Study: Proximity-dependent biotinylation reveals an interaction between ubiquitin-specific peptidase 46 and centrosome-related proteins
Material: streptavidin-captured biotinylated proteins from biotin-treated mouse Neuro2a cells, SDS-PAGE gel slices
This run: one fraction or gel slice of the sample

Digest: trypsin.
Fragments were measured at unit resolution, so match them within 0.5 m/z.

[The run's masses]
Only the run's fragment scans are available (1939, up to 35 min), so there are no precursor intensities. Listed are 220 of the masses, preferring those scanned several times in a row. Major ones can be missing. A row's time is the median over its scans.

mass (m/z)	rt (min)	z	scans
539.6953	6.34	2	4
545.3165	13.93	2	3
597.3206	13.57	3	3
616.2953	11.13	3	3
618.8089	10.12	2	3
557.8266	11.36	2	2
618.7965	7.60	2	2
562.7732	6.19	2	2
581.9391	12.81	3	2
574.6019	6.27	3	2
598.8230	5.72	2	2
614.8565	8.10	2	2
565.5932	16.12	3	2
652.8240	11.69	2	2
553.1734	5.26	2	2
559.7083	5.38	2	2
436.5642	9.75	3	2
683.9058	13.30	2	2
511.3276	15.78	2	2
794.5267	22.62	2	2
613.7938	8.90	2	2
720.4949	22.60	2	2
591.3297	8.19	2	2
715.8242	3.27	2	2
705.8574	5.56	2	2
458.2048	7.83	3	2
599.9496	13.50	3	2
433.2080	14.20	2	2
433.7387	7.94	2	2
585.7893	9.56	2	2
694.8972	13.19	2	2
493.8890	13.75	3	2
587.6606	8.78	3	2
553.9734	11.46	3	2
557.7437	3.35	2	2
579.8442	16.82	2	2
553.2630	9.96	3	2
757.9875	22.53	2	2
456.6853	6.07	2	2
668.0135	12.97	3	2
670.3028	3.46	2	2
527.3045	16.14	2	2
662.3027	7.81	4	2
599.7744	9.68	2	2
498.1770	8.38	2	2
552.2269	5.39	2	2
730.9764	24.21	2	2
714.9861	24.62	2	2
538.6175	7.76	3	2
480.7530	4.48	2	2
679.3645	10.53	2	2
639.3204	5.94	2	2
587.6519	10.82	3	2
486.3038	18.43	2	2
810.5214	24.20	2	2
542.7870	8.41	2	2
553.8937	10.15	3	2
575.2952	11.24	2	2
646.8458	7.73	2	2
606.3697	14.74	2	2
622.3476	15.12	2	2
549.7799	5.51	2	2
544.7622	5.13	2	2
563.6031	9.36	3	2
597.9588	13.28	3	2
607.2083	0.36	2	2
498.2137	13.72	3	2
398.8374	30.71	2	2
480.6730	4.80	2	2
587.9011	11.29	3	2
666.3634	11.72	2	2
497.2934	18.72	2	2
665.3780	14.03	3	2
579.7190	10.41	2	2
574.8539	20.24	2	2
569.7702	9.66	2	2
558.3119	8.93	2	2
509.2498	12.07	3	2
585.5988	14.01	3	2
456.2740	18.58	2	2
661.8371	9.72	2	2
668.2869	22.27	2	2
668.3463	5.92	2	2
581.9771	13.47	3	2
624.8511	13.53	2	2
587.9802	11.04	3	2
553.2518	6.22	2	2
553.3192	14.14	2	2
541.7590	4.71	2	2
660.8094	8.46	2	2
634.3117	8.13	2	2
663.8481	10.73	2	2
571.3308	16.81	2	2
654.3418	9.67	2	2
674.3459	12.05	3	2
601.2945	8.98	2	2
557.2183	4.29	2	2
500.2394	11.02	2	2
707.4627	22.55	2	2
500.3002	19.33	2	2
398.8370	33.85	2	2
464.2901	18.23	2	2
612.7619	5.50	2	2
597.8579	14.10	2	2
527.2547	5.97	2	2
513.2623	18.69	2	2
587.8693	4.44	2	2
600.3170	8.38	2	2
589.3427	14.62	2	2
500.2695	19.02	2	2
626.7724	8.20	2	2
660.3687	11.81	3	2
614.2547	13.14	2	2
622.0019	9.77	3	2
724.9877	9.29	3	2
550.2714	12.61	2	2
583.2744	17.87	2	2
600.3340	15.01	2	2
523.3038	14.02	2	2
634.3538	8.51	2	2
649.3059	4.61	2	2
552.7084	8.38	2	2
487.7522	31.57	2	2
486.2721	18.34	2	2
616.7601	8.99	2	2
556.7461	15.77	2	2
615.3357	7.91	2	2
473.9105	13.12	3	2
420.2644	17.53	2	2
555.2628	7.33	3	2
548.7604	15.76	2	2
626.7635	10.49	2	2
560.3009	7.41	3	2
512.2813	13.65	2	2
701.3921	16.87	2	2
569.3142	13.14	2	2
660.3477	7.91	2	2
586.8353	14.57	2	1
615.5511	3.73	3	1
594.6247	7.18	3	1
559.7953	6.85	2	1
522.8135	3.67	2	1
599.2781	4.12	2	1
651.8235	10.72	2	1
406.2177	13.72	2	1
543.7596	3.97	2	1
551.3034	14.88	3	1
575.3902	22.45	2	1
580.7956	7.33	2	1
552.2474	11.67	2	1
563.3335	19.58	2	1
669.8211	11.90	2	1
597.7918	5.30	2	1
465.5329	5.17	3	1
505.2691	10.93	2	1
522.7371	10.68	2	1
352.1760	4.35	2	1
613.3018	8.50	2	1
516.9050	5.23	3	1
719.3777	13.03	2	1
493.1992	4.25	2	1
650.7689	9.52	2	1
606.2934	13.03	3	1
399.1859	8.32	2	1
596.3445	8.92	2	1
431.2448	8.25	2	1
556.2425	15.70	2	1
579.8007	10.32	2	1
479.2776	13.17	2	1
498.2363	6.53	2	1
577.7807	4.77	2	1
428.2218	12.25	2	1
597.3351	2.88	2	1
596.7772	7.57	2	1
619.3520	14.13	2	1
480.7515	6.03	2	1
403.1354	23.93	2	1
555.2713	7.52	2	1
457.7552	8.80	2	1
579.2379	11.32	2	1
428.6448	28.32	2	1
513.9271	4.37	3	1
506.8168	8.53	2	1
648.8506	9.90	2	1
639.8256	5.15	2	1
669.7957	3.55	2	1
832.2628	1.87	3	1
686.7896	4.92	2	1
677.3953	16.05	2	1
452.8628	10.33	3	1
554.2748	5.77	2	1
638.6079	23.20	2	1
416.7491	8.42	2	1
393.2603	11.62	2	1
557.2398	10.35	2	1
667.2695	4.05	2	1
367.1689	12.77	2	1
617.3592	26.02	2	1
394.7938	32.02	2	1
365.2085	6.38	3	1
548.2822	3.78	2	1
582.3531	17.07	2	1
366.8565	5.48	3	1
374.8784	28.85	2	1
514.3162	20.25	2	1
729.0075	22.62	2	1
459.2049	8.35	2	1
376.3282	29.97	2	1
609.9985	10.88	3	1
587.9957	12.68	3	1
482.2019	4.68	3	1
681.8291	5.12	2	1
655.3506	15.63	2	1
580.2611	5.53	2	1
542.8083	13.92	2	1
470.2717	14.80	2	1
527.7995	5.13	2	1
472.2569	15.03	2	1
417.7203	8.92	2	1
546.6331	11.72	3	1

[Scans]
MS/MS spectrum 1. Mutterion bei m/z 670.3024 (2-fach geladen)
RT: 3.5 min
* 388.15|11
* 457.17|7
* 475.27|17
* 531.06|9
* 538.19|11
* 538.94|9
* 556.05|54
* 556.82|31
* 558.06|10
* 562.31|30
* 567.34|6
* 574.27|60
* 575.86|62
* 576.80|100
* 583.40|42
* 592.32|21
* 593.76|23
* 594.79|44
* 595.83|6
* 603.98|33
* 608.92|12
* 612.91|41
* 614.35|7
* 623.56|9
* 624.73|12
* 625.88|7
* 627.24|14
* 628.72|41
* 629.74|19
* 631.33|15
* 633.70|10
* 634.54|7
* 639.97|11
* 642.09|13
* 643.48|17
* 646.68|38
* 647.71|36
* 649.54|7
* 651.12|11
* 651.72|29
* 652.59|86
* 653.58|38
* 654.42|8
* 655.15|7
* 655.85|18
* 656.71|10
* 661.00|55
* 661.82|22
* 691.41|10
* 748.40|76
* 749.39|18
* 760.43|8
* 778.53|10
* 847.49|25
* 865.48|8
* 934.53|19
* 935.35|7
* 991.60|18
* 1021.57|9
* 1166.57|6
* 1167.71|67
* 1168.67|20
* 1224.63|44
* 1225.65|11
Top candidate: SSSSGSVGESSSKGP
Reliability: 0.99
Labelled peaks:
b5-H2O or y4	388.15
y5-H2O	457.17
y5 or b6-H2O	475.27
y6	562.31
b7-H2O	574.27
y13²⁺	583.40
b7	592.32
b14²⁺	612.91
b8-H2O	631.33
y7	691.41
y8	748.40
y8 isotope	749.39
b9-H2O	760.43
b9	778.53
y9	847.49
b10	865.48
y10	934.53
y10 isotope	935.35
y11	991.60
b13	1167.71
b13 isotope	1168.67
b14	1224.63
b14 isotope	1225.65

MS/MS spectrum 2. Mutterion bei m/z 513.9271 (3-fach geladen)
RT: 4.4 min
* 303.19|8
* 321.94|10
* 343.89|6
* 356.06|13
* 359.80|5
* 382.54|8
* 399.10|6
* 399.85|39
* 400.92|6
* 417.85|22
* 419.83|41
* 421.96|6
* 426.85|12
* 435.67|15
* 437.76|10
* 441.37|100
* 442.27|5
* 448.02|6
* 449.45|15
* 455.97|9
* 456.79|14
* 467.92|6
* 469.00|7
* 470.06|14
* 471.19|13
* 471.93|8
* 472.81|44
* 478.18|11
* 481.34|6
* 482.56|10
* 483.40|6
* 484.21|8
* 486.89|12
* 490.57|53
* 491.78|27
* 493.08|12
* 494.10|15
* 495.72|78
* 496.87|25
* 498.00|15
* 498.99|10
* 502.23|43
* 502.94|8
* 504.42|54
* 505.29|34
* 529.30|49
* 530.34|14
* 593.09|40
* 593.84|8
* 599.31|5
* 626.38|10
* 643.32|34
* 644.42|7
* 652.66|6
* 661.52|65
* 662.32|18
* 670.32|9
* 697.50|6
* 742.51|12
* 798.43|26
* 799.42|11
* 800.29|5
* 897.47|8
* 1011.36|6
Top candidate: AFHNEAQVNPERK
Reliability: 0.99
Labelled peaks:
y2	303.19
b3	356.06
b7²⁺	399.85
y7-H2O²⁺	426.85
y11³⁺	441.37
b8²⁺	449.45
b4	470.06
y12³⁺	490.57
y4	529.30
y4 isotope	530.34
y10²⁺	593.09
b5	599.31
y5-NH3	626.38
y5	643.32
y5 isotope	644.42
y11²⁺	661.52
b6	670.32
b12²⁺	697.50
y6	742.51
b7	798.43
b7 isotope	799.42
b8	897.47
b9	1011.36

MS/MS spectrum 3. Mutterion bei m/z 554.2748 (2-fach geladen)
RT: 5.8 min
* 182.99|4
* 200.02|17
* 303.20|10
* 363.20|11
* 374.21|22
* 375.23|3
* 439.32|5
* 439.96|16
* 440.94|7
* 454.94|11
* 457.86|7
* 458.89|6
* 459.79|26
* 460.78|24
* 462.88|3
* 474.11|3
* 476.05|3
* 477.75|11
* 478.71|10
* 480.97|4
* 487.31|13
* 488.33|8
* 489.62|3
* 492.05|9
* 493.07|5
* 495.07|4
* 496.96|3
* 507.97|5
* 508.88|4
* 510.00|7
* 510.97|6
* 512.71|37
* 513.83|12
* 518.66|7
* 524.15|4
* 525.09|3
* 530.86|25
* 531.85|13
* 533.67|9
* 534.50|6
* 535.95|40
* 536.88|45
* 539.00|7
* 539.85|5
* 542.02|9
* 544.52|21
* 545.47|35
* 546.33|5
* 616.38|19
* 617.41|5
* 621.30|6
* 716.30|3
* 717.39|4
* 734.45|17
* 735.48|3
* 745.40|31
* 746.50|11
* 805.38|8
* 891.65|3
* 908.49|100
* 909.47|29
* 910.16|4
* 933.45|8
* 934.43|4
Top candidate: AQYEEIAQR
Reliability: 0.99
Labelled peaks:
b2	200.02
y2	303.20
b3	363.20
y3	374.21
y3 isotope	375.23
y7²⁺	454.94
y4	487.31
parent-H2O²⁺	545.47
y5	616.38
y5 isotope	617.41
b5	621.30
b6-H2O	716.30
b6-NH3	717.39
b6	734.45
b6 isotope	735.48
y6	745.40
y6 isotope	746.50
b7	805.38
y7	908.49
y7 isotope	909.47
b8	933.45
b8 isotope	934.43

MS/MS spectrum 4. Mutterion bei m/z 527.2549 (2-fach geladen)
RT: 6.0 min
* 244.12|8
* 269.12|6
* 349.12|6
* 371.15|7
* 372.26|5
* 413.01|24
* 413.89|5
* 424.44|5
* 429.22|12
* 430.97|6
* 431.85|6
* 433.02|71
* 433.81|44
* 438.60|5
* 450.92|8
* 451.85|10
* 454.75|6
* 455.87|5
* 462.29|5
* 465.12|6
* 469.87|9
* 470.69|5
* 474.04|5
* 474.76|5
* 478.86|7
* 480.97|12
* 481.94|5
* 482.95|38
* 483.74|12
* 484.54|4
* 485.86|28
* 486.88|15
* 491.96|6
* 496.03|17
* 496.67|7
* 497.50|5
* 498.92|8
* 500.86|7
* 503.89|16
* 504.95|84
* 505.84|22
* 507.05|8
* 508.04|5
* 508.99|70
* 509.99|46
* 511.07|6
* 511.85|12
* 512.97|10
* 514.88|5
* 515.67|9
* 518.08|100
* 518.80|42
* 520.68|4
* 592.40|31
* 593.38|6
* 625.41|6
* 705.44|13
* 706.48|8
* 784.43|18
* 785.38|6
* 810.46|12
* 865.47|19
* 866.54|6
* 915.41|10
Top candidate: STC(+57.02)IYGGAPK
Reliability: 0.99
Labelled peaks:
y2	244.12
b3	349.12
y4	372.26
y5	429.22
b4	462.29
parent-H2O²⁺	518.08
y6	592.40
y6 isotope	593.38
b5	625.41
y7	705.44
y7 isotope	706.48
b8	810.46
y8	865.47
y8 isotope	866.54

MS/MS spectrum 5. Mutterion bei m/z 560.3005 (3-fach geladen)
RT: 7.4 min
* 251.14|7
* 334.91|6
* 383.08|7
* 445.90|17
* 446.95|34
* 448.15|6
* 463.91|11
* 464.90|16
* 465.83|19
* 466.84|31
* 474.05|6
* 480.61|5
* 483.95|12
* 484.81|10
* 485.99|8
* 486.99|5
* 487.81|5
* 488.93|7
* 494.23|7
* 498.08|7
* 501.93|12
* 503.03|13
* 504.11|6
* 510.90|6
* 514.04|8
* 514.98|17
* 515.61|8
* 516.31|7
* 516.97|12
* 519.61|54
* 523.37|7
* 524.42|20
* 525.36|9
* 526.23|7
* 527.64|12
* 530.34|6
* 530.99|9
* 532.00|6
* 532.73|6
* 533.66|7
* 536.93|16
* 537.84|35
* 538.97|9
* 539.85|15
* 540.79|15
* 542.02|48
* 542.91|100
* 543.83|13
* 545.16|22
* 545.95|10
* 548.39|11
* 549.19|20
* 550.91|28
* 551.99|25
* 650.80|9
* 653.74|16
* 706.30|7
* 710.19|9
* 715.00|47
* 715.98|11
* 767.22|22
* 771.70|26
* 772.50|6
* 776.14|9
Top candidate: HLQLAVRNDEELNK
Reliability: 0.99
Labelled peaks:
b2	251.14
b8²⁺	466.84
b9²⁺	524.42
y11²⁺	650.80
b12²⁺	710.19
y12²⁺	715.00
b13²⁺	767.22
y13²⁺	771.70

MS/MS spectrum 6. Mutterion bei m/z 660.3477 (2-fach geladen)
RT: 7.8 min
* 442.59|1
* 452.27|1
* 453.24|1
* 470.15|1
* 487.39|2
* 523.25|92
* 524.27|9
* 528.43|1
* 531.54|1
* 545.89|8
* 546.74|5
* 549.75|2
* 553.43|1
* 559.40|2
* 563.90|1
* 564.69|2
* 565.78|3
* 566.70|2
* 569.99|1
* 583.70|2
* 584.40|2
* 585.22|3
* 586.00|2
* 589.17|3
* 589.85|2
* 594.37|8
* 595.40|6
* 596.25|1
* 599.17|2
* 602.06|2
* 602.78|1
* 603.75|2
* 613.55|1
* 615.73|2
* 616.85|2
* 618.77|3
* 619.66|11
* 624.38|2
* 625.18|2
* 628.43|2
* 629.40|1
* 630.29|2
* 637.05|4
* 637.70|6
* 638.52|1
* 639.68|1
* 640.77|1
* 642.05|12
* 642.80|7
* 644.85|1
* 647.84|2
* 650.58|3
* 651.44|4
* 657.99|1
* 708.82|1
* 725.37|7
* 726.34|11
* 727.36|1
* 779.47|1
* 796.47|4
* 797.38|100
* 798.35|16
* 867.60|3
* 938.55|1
Top candidate: AAPAAAAAMAPPGPR
Reliability: 0.99
Labelled peaks:
y5	523.25
y6	594.37
parent-H2O²⁺	651.44
y7	725.37
b9	726.34
b9 isotope	727.36
y8	796.47
b10	797.38
b10 isotope	798.35

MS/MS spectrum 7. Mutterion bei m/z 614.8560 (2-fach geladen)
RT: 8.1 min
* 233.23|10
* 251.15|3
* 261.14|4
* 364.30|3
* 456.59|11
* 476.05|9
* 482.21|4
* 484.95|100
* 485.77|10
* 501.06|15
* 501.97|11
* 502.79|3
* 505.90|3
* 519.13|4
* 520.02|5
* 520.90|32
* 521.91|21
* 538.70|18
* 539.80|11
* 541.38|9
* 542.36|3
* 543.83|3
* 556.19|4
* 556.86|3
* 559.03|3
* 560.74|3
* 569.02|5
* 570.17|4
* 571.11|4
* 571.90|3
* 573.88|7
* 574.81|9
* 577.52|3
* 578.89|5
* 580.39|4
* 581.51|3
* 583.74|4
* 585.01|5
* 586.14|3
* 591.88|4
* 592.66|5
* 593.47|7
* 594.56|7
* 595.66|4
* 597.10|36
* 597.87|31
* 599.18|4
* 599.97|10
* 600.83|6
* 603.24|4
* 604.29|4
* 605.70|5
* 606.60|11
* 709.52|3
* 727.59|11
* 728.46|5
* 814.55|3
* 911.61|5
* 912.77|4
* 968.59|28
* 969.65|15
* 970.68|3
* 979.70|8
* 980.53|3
Top candidate: FIGPSPEVVRK
Reliability: 0.99
Labelled peaks:
a2	233.23
b2	261.14
y8²⁺	456.59
y9²⁺	484.95
y4	501.06
y10²⁺	541.38
b6	599.18
parent-NH3²⁺	606.60
y6	727.59
y6 isotope	728.46
y9	968.59
y9 isotope	969.65

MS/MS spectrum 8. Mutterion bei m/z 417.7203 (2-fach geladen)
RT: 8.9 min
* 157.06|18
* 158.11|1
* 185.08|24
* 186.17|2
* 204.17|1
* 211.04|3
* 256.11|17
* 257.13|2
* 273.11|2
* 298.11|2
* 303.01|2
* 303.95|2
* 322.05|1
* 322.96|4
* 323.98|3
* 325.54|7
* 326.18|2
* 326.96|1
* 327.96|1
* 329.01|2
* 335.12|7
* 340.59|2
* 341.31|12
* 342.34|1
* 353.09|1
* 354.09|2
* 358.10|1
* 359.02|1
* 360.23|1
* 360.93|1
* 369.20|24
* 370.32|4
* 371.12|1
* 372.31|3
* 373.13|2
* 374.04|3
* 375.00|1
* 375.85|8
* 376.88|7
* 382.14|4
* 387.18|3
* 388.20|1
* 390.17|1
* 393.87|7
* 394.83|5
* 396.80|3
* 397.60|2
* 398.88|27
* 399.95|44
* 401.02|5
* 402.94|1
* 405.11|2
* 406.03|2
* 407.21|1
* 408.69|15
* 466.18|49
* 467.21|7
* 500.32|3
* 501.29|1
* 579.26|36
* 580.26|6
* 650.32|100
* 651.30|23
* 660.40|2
Top candidate: ALAIMC(+57.02)R
Reliability: 0.99
Labelled peaks:
y1-H2O or a2	157.06
b2	185.08
b3	256.11
y2	335.12
a4	341.31
b4	369.20
b4 isotope	370.32
y6²⁺	382.14
parent-H2O²⁺	408.69
y3	466.18
y3 isotope	467.21
b5	500.32
b5 isotope	501.29
y4	579.26
y4 isotope	580.26
y5	650.32
y5 isotope	651.30

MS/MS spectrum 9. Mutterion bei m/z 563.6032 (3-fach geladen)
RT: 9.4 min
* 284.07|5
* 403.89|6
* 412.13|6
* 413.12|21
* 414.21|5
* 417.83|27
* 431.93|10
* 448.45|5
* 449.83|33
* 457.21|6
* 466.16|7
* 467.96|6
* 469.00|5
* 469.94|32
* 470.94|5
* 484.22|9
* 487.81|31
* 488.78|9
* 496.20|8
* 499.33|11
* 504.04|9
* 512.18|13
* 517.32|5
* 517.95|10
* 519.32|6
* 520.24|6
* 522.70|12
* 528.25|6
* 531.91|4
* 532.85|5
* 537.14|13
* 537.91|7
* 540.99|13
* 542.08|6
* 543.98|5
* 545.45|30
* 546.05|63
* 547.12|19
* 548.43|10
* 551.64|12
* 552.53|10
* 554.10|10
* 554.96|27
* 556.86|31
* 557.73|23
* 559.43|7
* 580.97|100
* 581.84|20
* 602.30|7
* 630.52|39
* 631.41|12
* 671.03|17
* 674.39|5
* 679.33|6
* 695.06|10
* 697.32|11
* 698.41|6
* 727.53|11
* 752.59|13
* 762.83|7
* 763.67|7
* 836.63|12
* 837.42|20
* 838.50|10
Top candidate: QGDEVSVHYDPMIAK
Reliability: 0.99
Labelled peaks:
b3-NH3	284.07
b4-H2O	412.13
b4-NH3	413.12
b4-NH3 isotope	414.21
b8-H2O²⁺	417.83
y8²⁺	487.81
b9-H2O²⁺	499.33
b5-NH3	512.18
y9²⁺	537.14
b10-H2O²⁺	556.86
y5	559.43
y10²⁺	580.97
y11²⁺	630.52
y6	674.39
y12²⁺	695.06
b7-H2O	697.32
b7-H2O isotope	698.41
b13-H2O²⁺	727.53
y13²⁺	752.59
y7	837.42
y7 isotope	838.50

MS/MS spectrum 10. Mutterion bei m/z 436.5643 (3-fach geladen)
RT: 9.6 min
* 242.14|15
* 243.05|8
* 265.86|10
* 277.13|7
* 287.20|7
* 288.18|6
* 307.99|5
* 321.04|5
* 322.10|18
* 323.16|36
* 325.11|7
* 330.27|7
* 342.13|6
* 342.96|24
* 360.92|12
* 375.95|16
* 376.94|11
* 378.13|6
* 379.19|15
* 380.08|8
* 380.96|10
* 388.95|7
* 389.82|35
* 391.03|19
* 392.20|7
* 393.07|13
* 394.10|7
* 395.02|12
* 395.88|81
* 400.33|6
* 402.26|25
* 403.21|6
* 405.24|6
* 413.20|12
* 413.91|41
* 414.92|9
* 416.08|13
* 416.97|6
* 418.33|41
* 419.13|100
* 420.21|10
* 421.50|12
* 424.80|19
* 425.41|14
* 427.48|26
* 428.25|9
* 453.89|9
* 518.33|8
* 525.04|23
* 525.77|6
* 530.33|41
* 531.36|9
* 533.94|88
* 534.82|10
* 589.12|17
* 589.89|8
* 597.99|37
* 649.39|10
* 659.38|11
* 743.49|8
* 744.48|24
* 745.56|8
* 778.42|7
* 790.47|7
Top candidate: IKFEMEQNLR
Reliability: 0.99
Labelled peaks:
b2	242.14
y4²⁺	265.86
b5²⁺	325.11
y5²⁺	330.27
b6²⁺	389.82
y6²⁺	395.88
y3	402.26
y3 isotope	403.21
b7²⁺	453.89
b4	518.33
y4	530.33
y4 isotope	531.36
y8²⁺	533.94
y9²⁺	597.99
b5	649.39
y5	659.38
b6	778.42
y6	790.47

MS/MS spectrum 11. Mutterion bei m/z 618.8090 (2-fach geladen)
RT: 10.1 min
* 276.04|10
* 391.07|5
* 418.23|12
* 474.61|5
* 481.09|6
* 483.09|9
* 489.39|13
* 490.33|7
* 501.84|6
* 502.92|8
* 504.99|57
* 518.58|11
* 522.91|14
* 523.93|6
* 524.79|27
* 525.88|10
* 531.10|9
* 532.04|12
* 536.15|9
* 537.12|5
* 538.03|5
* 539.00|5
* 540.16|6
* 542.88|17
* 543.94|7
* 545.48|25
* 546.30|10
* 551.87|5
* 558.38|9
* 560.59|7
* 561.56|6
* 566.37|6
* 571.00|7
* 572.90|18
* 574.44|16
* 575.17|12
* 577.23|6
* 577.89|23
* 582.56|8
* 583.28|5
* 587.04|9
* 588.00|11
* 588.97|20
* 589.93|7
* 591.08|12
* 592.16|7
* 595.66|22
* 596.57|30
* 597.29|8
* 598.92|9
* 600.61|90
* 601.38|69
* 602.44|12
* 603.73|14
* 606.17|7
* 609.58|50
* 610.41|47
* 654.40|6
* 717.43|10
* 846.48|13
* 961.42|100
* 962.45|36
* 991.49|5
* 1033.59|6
Top candidate: FQDEDLATLGK
Reliability: 0.99
Labelled peaks:
b2	276.04
b3	391.07
y4	418.23
y5	489.39
y10²⁺	545.48
parent-H2O²⁺	609.58
y7	717.43
y8	846.48
y9	961.42
y9 isotope	962.45
b9	1033.59

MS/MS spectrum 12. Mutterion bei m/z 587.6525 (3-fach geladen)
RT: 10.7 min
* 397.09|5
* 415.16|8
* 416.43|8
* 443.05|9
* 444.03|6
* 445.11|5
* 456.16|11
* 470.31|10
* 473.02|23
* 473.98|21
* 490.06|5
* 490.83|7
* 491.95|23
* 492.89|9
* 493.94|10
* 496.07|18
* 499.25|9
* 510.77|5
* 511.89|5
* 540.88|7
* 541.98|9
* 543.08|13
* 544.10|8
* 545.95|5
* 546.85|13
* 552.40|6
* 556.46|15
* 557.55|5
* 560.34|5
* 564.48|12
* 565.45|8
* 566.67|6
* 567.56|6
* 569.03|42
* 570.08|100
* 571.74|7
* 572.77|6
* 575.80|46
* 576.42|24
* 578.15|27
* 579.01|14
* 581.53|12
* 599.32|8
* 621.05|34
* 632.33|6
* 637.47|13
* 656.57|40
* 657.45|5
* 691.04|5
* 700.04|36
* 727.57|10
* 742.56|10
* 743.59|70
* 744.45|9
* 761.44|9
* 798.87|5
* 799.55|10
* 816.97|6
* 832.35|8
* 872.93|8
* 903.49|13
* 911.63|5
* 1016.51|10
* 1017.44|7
Top candidate: QFSSAEEAALKEPIIK
Reliability: 0.99
Labelled peaks:
y8²⁺	456.16
y4	470.31
y9²⁺	491.95
y14³⁺	496.07
y10²⁺	556.46
y5	599.32
y11²⁺	621.05
b6-H2O	632.33
b12-H2O²⁺	637.47
y12²⁺	656.57
y13²⁺	700.04
y6	727.57
b14-H2O²⁺	742.56
y14²⁺	743.59
y15²⁺	816.97
b8-H2O	832.35
y8	911.63
b10-H2O	1016.51
b10-H2O isotope	1017.44

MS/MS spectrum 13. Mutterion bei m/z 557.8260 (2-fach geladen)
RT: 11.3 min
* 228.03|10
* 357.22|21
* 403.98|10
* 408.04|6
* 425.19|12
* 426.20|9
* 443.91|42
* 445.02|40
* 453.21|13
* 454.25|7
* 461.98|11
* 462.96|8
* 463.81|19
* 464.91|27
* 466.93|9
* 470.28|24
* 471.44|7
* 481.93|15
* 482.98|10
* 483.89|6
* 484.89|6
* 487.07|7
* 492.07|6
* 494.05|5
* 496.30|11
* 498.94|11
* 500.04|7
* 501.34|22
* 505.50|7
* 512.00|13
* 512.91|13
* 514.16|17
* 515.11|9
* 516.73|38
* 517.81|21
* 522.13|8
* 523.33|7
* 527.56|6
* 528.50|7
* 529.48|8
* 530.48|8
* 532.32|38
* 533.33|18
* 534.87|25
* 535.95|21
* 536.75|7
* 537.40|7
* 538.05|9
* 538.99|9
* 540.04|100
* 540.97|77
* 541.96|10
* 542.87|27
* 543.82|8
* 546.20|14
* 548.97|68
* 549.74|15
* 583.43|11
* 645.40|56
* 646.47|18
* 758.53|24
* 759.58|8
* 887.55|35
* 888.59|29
Top candidate: INEILSNALK
Reliability: 0.99
Labelled peaks:
b2	228.03
b3	357.22
b4-NH3	453.21
b4	470.28
b4 isotope	471.44
y9²⁺	501.34
y5	532.32
y5 isotope	533.33
parent-H2O²⁺	548.97
b5	583.43
y6	645.40
y6 isotope	646.47
y7	758.53
y7 isotope	759.58
y8	887.55

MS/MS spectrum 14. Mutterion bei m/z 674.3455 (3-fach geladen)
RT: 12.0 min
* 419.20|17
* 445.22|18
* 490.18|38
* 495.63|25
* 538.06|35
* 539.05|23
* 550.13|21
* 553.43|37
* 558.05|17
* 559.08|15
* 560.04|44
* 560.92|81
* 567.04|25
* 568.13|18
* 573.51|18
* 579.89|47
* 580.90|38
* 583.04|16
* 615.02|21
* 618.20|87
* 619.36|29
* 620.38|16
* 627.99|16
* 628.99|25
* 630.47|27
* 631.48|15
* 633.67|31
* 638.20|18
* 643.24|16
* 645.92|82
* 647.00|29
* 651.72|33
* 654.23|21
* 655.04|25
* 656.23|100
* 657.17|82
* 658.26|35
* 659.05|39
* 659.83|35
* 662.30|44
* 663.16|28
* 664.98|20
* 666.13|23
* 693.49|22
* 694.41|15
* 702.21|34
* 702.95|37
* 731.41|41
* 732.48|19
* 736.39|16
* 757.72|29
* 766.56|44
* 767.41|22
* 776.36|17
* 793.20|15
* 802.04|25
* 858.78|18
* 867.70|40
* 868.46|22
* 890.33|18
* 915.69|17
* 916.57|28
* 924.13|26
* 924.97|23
Top candidate: IHNANPELTDGQIQAMLR
Reliability: 0.99
Labelled peaks:
y3	419.20
b8²⁺	445.22
y4	490.18
b9²⁺	495.63
b5	550.13
b10²⁺	553.43
y10²⁺	567.04
y5	618.20
y5 isotope	619.36
b12²⁺	645.92
b13²⁺	702.21
y6	731.41
y6 isotope	732.48
y13²⁺	736.39
b14²⁺	766.56
b7	776.36
b15²⁺	802.04
b16²⁺	867.70
y8	916.57
b17²⁺	924.13

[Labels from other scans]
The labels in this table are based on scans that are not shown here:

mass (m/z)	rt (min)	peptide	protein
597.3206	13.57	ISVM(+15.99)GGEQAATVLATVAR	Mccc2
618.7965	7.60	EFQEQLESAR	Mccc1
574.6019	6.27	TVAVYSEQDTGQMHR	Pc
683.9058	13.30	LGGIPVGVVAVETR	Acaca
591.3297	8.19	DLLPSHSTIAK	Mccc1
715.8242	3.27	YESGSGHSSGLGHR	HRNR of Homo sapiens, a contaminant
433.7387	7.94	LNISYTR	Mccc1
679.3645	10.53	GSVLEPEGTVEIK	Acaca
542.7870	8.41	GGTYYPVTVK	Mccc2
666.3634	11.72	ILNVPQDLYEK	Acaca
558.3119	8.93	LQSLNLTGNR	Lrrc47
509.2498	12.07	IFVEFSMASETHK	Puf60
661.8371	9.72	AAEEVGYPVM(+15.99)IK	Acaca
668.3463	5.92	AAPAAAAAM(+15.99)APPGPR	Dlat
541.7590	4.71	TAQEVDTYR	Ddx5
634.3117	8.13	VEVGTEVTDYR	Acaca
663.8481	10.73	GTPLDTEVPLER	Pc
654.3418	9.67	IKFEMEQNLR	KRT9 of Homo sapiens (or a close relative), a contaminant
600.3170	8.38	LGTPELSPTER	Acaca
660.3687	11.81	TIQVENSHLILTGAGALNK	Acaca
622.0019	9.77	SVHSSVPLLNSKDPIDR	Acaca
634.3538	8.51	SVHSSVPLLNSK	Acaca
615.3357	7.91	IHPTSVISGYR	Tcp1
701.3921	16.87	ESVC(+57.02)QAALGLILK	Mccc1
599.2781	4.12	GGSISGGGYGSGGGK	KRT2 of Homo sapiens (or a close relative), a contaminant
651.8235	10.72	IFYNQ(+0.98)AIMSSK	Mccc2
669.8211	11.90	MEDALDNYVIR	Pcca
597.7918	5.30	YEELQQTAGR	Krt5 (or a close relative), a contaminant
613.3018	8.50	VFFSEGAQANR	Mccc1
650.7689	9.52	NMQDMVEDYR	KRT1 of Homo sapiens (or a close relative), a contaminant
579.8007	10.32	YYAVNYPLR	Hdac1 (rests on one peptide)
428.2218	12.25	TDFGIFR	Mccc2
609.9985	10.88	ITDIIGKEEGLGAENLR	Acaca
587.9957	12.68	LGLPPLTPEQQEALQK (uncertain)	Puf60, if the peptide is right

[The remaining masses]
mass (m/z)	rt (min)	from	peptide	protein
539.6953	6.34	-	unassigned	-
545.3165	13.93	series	probably an ethoxylated polymer, in a series 44.026 Da apart in neutral mass	-
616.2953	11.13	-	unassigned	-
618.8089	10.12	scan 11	FQDEDLATLGK	Hdac10
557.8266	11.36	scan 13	INEILSNALK	Hnrnpm
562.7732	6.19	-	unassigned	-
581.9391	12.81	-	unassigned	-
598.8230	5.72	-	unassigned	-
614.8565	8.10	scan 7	FIGPSPEVVRK	Pc
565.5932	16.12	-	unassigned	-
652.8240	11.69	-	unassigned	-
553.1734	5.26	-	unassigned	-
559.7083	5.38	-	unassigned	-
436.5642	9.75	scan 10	IKFEMEQNLR	KRT9 of Homo sapiens (or a close relative), a contaminant
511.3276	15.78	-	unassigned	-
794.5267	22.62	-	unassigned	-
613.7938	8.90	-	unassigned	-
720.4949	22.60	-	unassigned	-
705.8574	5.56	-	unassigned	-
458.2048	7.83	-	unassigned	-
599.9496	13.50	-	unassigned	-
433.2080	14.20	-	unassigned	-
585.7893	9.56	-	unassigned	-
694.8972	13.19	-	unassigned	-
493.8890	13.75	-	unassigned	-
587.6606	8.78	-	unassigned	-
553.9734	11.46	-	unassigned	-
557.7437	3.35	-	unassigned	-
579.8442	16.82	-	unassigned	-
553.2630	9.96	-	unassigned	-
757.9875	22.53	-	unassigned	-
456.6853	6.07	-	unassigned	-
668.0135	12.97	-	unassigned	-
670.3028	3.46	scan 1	SSSSGSVGESSSKGP	KRT10 of Homo sapiens (or a close relative), a contaminant
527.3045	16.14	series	probably an ethoxylated polymer, in a series 44.026 Da apart in neutral mass	-
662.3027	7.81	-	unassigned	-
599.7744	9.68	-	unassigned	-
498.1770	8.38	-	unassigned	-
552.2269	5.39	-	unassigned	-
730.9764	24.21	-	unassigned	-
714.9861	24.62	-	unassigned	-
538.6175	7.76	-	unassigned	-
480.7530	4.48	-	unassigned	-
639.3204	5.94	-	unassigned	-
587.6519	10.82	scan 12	QFSSAEEAALKEPIIK	Mccc2
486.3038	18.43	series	probably an ethoxylated polymer, in a series 44.026 Da apart in neutral mass	-
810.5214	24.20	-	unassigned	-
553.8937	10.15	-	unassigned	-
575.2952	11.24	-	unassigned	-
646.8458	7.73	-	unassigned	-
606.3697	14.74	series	probably an ethoxylated polymer, in a series 44.026 Da apart in neutral mass	-
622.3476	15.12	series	probably an ethoxylated polymer, in a series 44.026 Da apart in neutral mass	-
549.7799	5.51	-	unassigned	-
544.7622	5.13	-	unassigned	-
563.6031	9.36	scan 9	QGDEVSVHYDPMIAK	Mccc1
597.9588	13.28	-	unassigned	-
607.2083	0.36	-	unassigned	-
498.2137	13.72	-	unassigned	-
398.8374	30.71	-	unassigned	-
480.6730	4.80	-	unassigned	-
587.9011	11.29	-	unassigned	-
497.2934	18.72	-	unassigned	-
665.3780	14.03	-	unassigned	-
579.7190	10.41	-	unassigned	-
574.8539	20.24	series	probably an ethoxylated polymer, in a series 44.026 Da apart in neutral mass	-
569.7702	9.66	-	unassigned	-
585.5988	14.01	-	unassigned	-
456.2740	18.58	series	probably an ethoxylated polymer, in a series 44.026 Da apart in neutral mass	-
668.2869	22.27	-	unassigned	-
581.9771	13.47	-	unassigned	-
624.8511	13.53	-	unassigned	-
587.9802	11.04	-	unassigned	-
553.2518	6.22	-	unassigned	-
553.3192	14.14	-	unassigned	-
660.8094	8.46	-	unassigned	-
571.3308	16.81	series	probably an ethoxylated polymer, in a series 44.026 Da apart in neutral mass	-
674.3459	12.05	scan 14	IHNANPELTDGQIQAMLR	Acaca
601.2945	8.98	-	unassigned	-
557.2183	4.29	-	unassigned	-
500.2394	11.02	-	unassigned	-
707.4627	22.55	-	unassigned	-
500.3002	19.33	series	probably an ethoxylated polymer, in a series 44.026 Da apart in neutral mass	-
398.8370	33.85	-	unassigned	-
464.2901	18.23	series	probably an ethoxylated polymer, in a series 44.026 Da apart in neutral mass	-
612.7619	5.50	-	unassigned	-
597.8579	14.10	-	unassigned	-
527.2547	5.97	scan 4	STC(+57.02)IYGGAPK	Ddx5 (or a close relative)
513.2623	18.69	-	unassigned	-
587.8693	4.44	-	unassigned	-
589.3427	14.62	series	probably an ethoxylated polymer, in a series 44.026 Da apart in neutral mass	-
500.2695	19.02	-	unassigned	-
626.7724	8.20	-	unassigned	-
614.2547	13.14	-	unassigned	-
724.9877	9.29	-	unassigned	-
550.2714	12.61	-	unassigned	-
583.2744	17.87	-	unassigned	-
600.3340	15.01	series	probably an ethoxylated polymer, in a series 44.026 Da apart in neutral mass	-
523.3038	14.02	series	probably an ethoxylated polymer, in a series 44.026 Da apart in neutral mass	-
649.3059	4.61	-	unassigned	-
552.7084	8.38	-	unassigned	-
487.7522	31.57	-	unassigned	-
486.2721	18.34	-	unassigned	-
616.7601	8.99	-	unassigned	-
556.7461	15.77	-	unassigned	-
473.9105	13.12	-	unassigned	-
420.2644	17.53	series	probably an ethoxylated polymer, in a series 44.026 Da apart in neutral mass	-
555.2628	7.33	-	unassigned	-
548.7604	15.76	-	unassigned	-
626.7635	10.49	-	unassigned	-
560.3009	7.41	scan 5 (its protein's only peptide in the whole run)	HLQLAVRNDEELNK	H2ac21 (rests on one peptide)
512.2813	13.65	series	probably an ethoxylated polymer, in a series 44.026 Da apart in neutral mass	-
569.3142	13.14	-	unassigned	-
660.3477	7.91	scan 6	AAPAAAAAMAPPGPR	Dlat
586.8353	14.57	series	probably an ethoxylated polymer, in a series 44.026 Da apart in neutral mass	-
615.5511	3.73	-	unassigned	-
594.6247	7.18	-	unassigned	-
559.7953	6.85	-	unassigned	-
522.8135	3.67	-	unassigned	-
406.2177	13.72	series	probably an ethoxylated polymer, in a series 44.026 Da apart in neutral mass	-
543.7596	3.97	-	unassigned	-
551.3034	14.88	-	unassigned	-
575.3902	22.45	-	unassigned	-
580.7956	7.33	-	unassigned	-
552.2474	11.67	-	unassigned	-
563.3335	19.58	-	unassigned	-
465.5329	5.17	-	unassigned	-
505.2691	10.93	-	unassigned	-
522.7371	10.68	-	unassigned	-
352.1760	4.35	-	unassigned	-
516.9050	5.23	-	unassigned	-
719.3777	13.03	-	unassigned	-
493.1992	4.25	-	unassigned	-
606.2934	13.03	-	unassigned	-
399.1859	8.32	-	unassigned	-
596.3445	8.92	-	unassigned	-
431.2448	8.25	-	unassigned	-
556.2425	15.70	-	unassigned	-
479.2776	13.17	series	probably an ethoxylated polymer, in a series 44.026 Da apart in neutral mass	-
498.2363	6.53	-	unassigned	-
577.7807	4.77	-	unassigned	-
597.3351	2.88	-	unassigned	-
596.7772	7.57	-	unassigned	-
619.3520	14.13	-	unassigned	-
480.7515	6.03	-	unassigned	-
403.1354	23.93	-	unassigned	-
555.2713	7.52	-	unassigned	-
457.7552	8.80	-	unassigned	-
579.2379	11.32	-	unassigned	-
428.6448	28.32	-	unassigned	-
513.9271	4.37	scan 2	AFHNEAQVNPERK	Tcp1
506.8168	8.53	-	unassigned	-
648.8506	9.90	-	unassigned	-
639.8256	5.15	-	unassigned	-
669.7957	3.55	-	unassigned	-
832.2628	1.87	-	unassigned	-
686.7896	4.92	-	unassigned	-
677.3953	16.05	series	probably an ethoxylated polymer, in a series 44.026 Da apart in neutral mass	-
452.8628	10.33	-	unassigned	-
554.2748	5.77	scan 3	AQYEEIAQR	KRT2 of Homo sapiens (or a close relative), a contaminant
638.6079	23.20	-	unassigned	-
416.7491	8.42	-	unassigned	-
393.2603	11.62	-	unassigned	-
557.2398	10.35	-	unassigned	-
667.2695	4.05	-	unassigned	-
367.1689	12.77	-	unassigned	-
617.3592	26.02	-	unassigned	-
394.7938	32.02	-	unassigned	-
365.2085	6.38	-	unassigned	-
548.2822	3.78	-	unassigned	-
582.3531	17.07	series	probably an ethoxylated polymer, in a series 44.026 Da apart in neutral mass	-
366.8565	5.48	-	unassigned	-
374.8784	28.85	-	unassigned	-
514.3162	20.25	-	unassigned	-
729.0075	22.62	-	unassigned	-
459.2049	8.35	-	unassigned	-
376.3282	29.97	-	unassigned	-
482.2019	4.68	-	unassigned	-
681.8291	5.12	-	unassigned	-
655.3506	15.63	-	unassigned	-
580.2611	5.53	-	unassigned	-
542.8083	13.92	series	probably an ethoxylated polymer, in a series 44.026 Da apart in neutral mass	-
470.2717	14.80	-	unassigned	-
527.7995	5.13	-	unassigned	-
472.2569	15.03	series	probably an ethoxylated polymer, in a series 44.026 Da apart in neutral mass	-
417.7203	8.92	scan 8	ALAIMC(+57.02)R	Puf60
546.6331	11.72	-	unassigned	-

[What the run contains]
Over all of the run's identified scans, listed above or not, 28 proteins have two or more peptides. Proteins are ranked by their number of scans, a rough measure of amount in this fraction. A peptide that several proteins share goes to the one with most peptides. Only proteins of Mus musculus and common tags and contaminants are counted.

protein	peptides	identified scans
Acetyl-CoA carboxylase 1 (Acaca, Q5SWU9)	51	74
Pyruvate carboxylase, mitochondrial (Pc, Q05920)	25	33
Keratin, type II cytoskeletal 1 (KRT1, P04264, Homo sapiens), a common contaminant	23	29
Methylcrotonoyl-CoA carboxylase subunit alpha, mitochondrial (Mccc1, Q99MR8)	19	23
Probable ATP-dependent RNA helicase DDX5 (Ddx5, Q61656)	16	22
Methylcrotonoyl-CoA carboxylase beta chain, mitochondrial (Mccc2, Q3ULD5)	14	21
Keratin, type I cytoskeletal 9 (KRT9, P35527, Homo sapiens), a common contaminant	14	21
60 kDa heat shock protein, mitochondrial (Hspd1, P63038)	17	19
Propionyl-CoA carboxylase alpha chain, mitochondrial (Pcca, Q91ZA3)	16	18
Poly(U)-binding-splicing factor PUF60 (Puf60, Q3UEB3)	14	18
Keratin, type I cytoskeletal 10 (KRT10, P13645, Homo sapiens), a common contaminant	13	15
Keratin, type II cytoskeletal 2 epidermal (KRT2, P35908, Homo sapiens), a common contaminant	12	14
Dihydrolipoyllysine-residue acetyltransferase component of pyruvate dehydrogenase complex, mitochondrial (Dlat, Q8BMF4)	8	13
Propionyl-CoA carboxylase beta chain, mitochondrial (Pccb, Q99MN9)	10	12
T-complex protein 1 subunit alpha (Tcp1, P11983)	10	11
Heat shock cognate 71 kDa protein (Hspa8, P63017)	5	7
Heterogeneous nuclear ribonucleoprotein M (Hnrnpm, Q9D0E1)	5	7
Trypsin (P00761, Sus scrofa), a common contaminant	3	7
T-complex protein 1 subunit gamma (Cct3, P80318)	6	6
Polyamine deacetylase HDAC10 (Hdac10, Q6P3E7)	4	6
Leucine-rich repeat-containing protein 47 (Lrrc47, Q505F5)	3	4
Keratin, type II cytoskeletal 5 (KRT5, P13647, Homo sapiens), a common contaminant	3	3
Hornerin (HRNR, Q86YZ3, Homo sapiens), a common contaminant	3	3
Inositol-3-phosphate synthase 1 (Isyna1, Q9JHU9)	2	2
Keratin, type II cytoskeletal 5 (Krt5, Q922U2), a common contaminant	2	2
Apolipoprotein B-100 (Apob, E9Q414)	2	2
Histone deacetylase 2 (Hdac2, P70288) (or a close relative)	2	2
YTH domain-containing family protein 2 (Ythdf2, Q91YT7)	2	2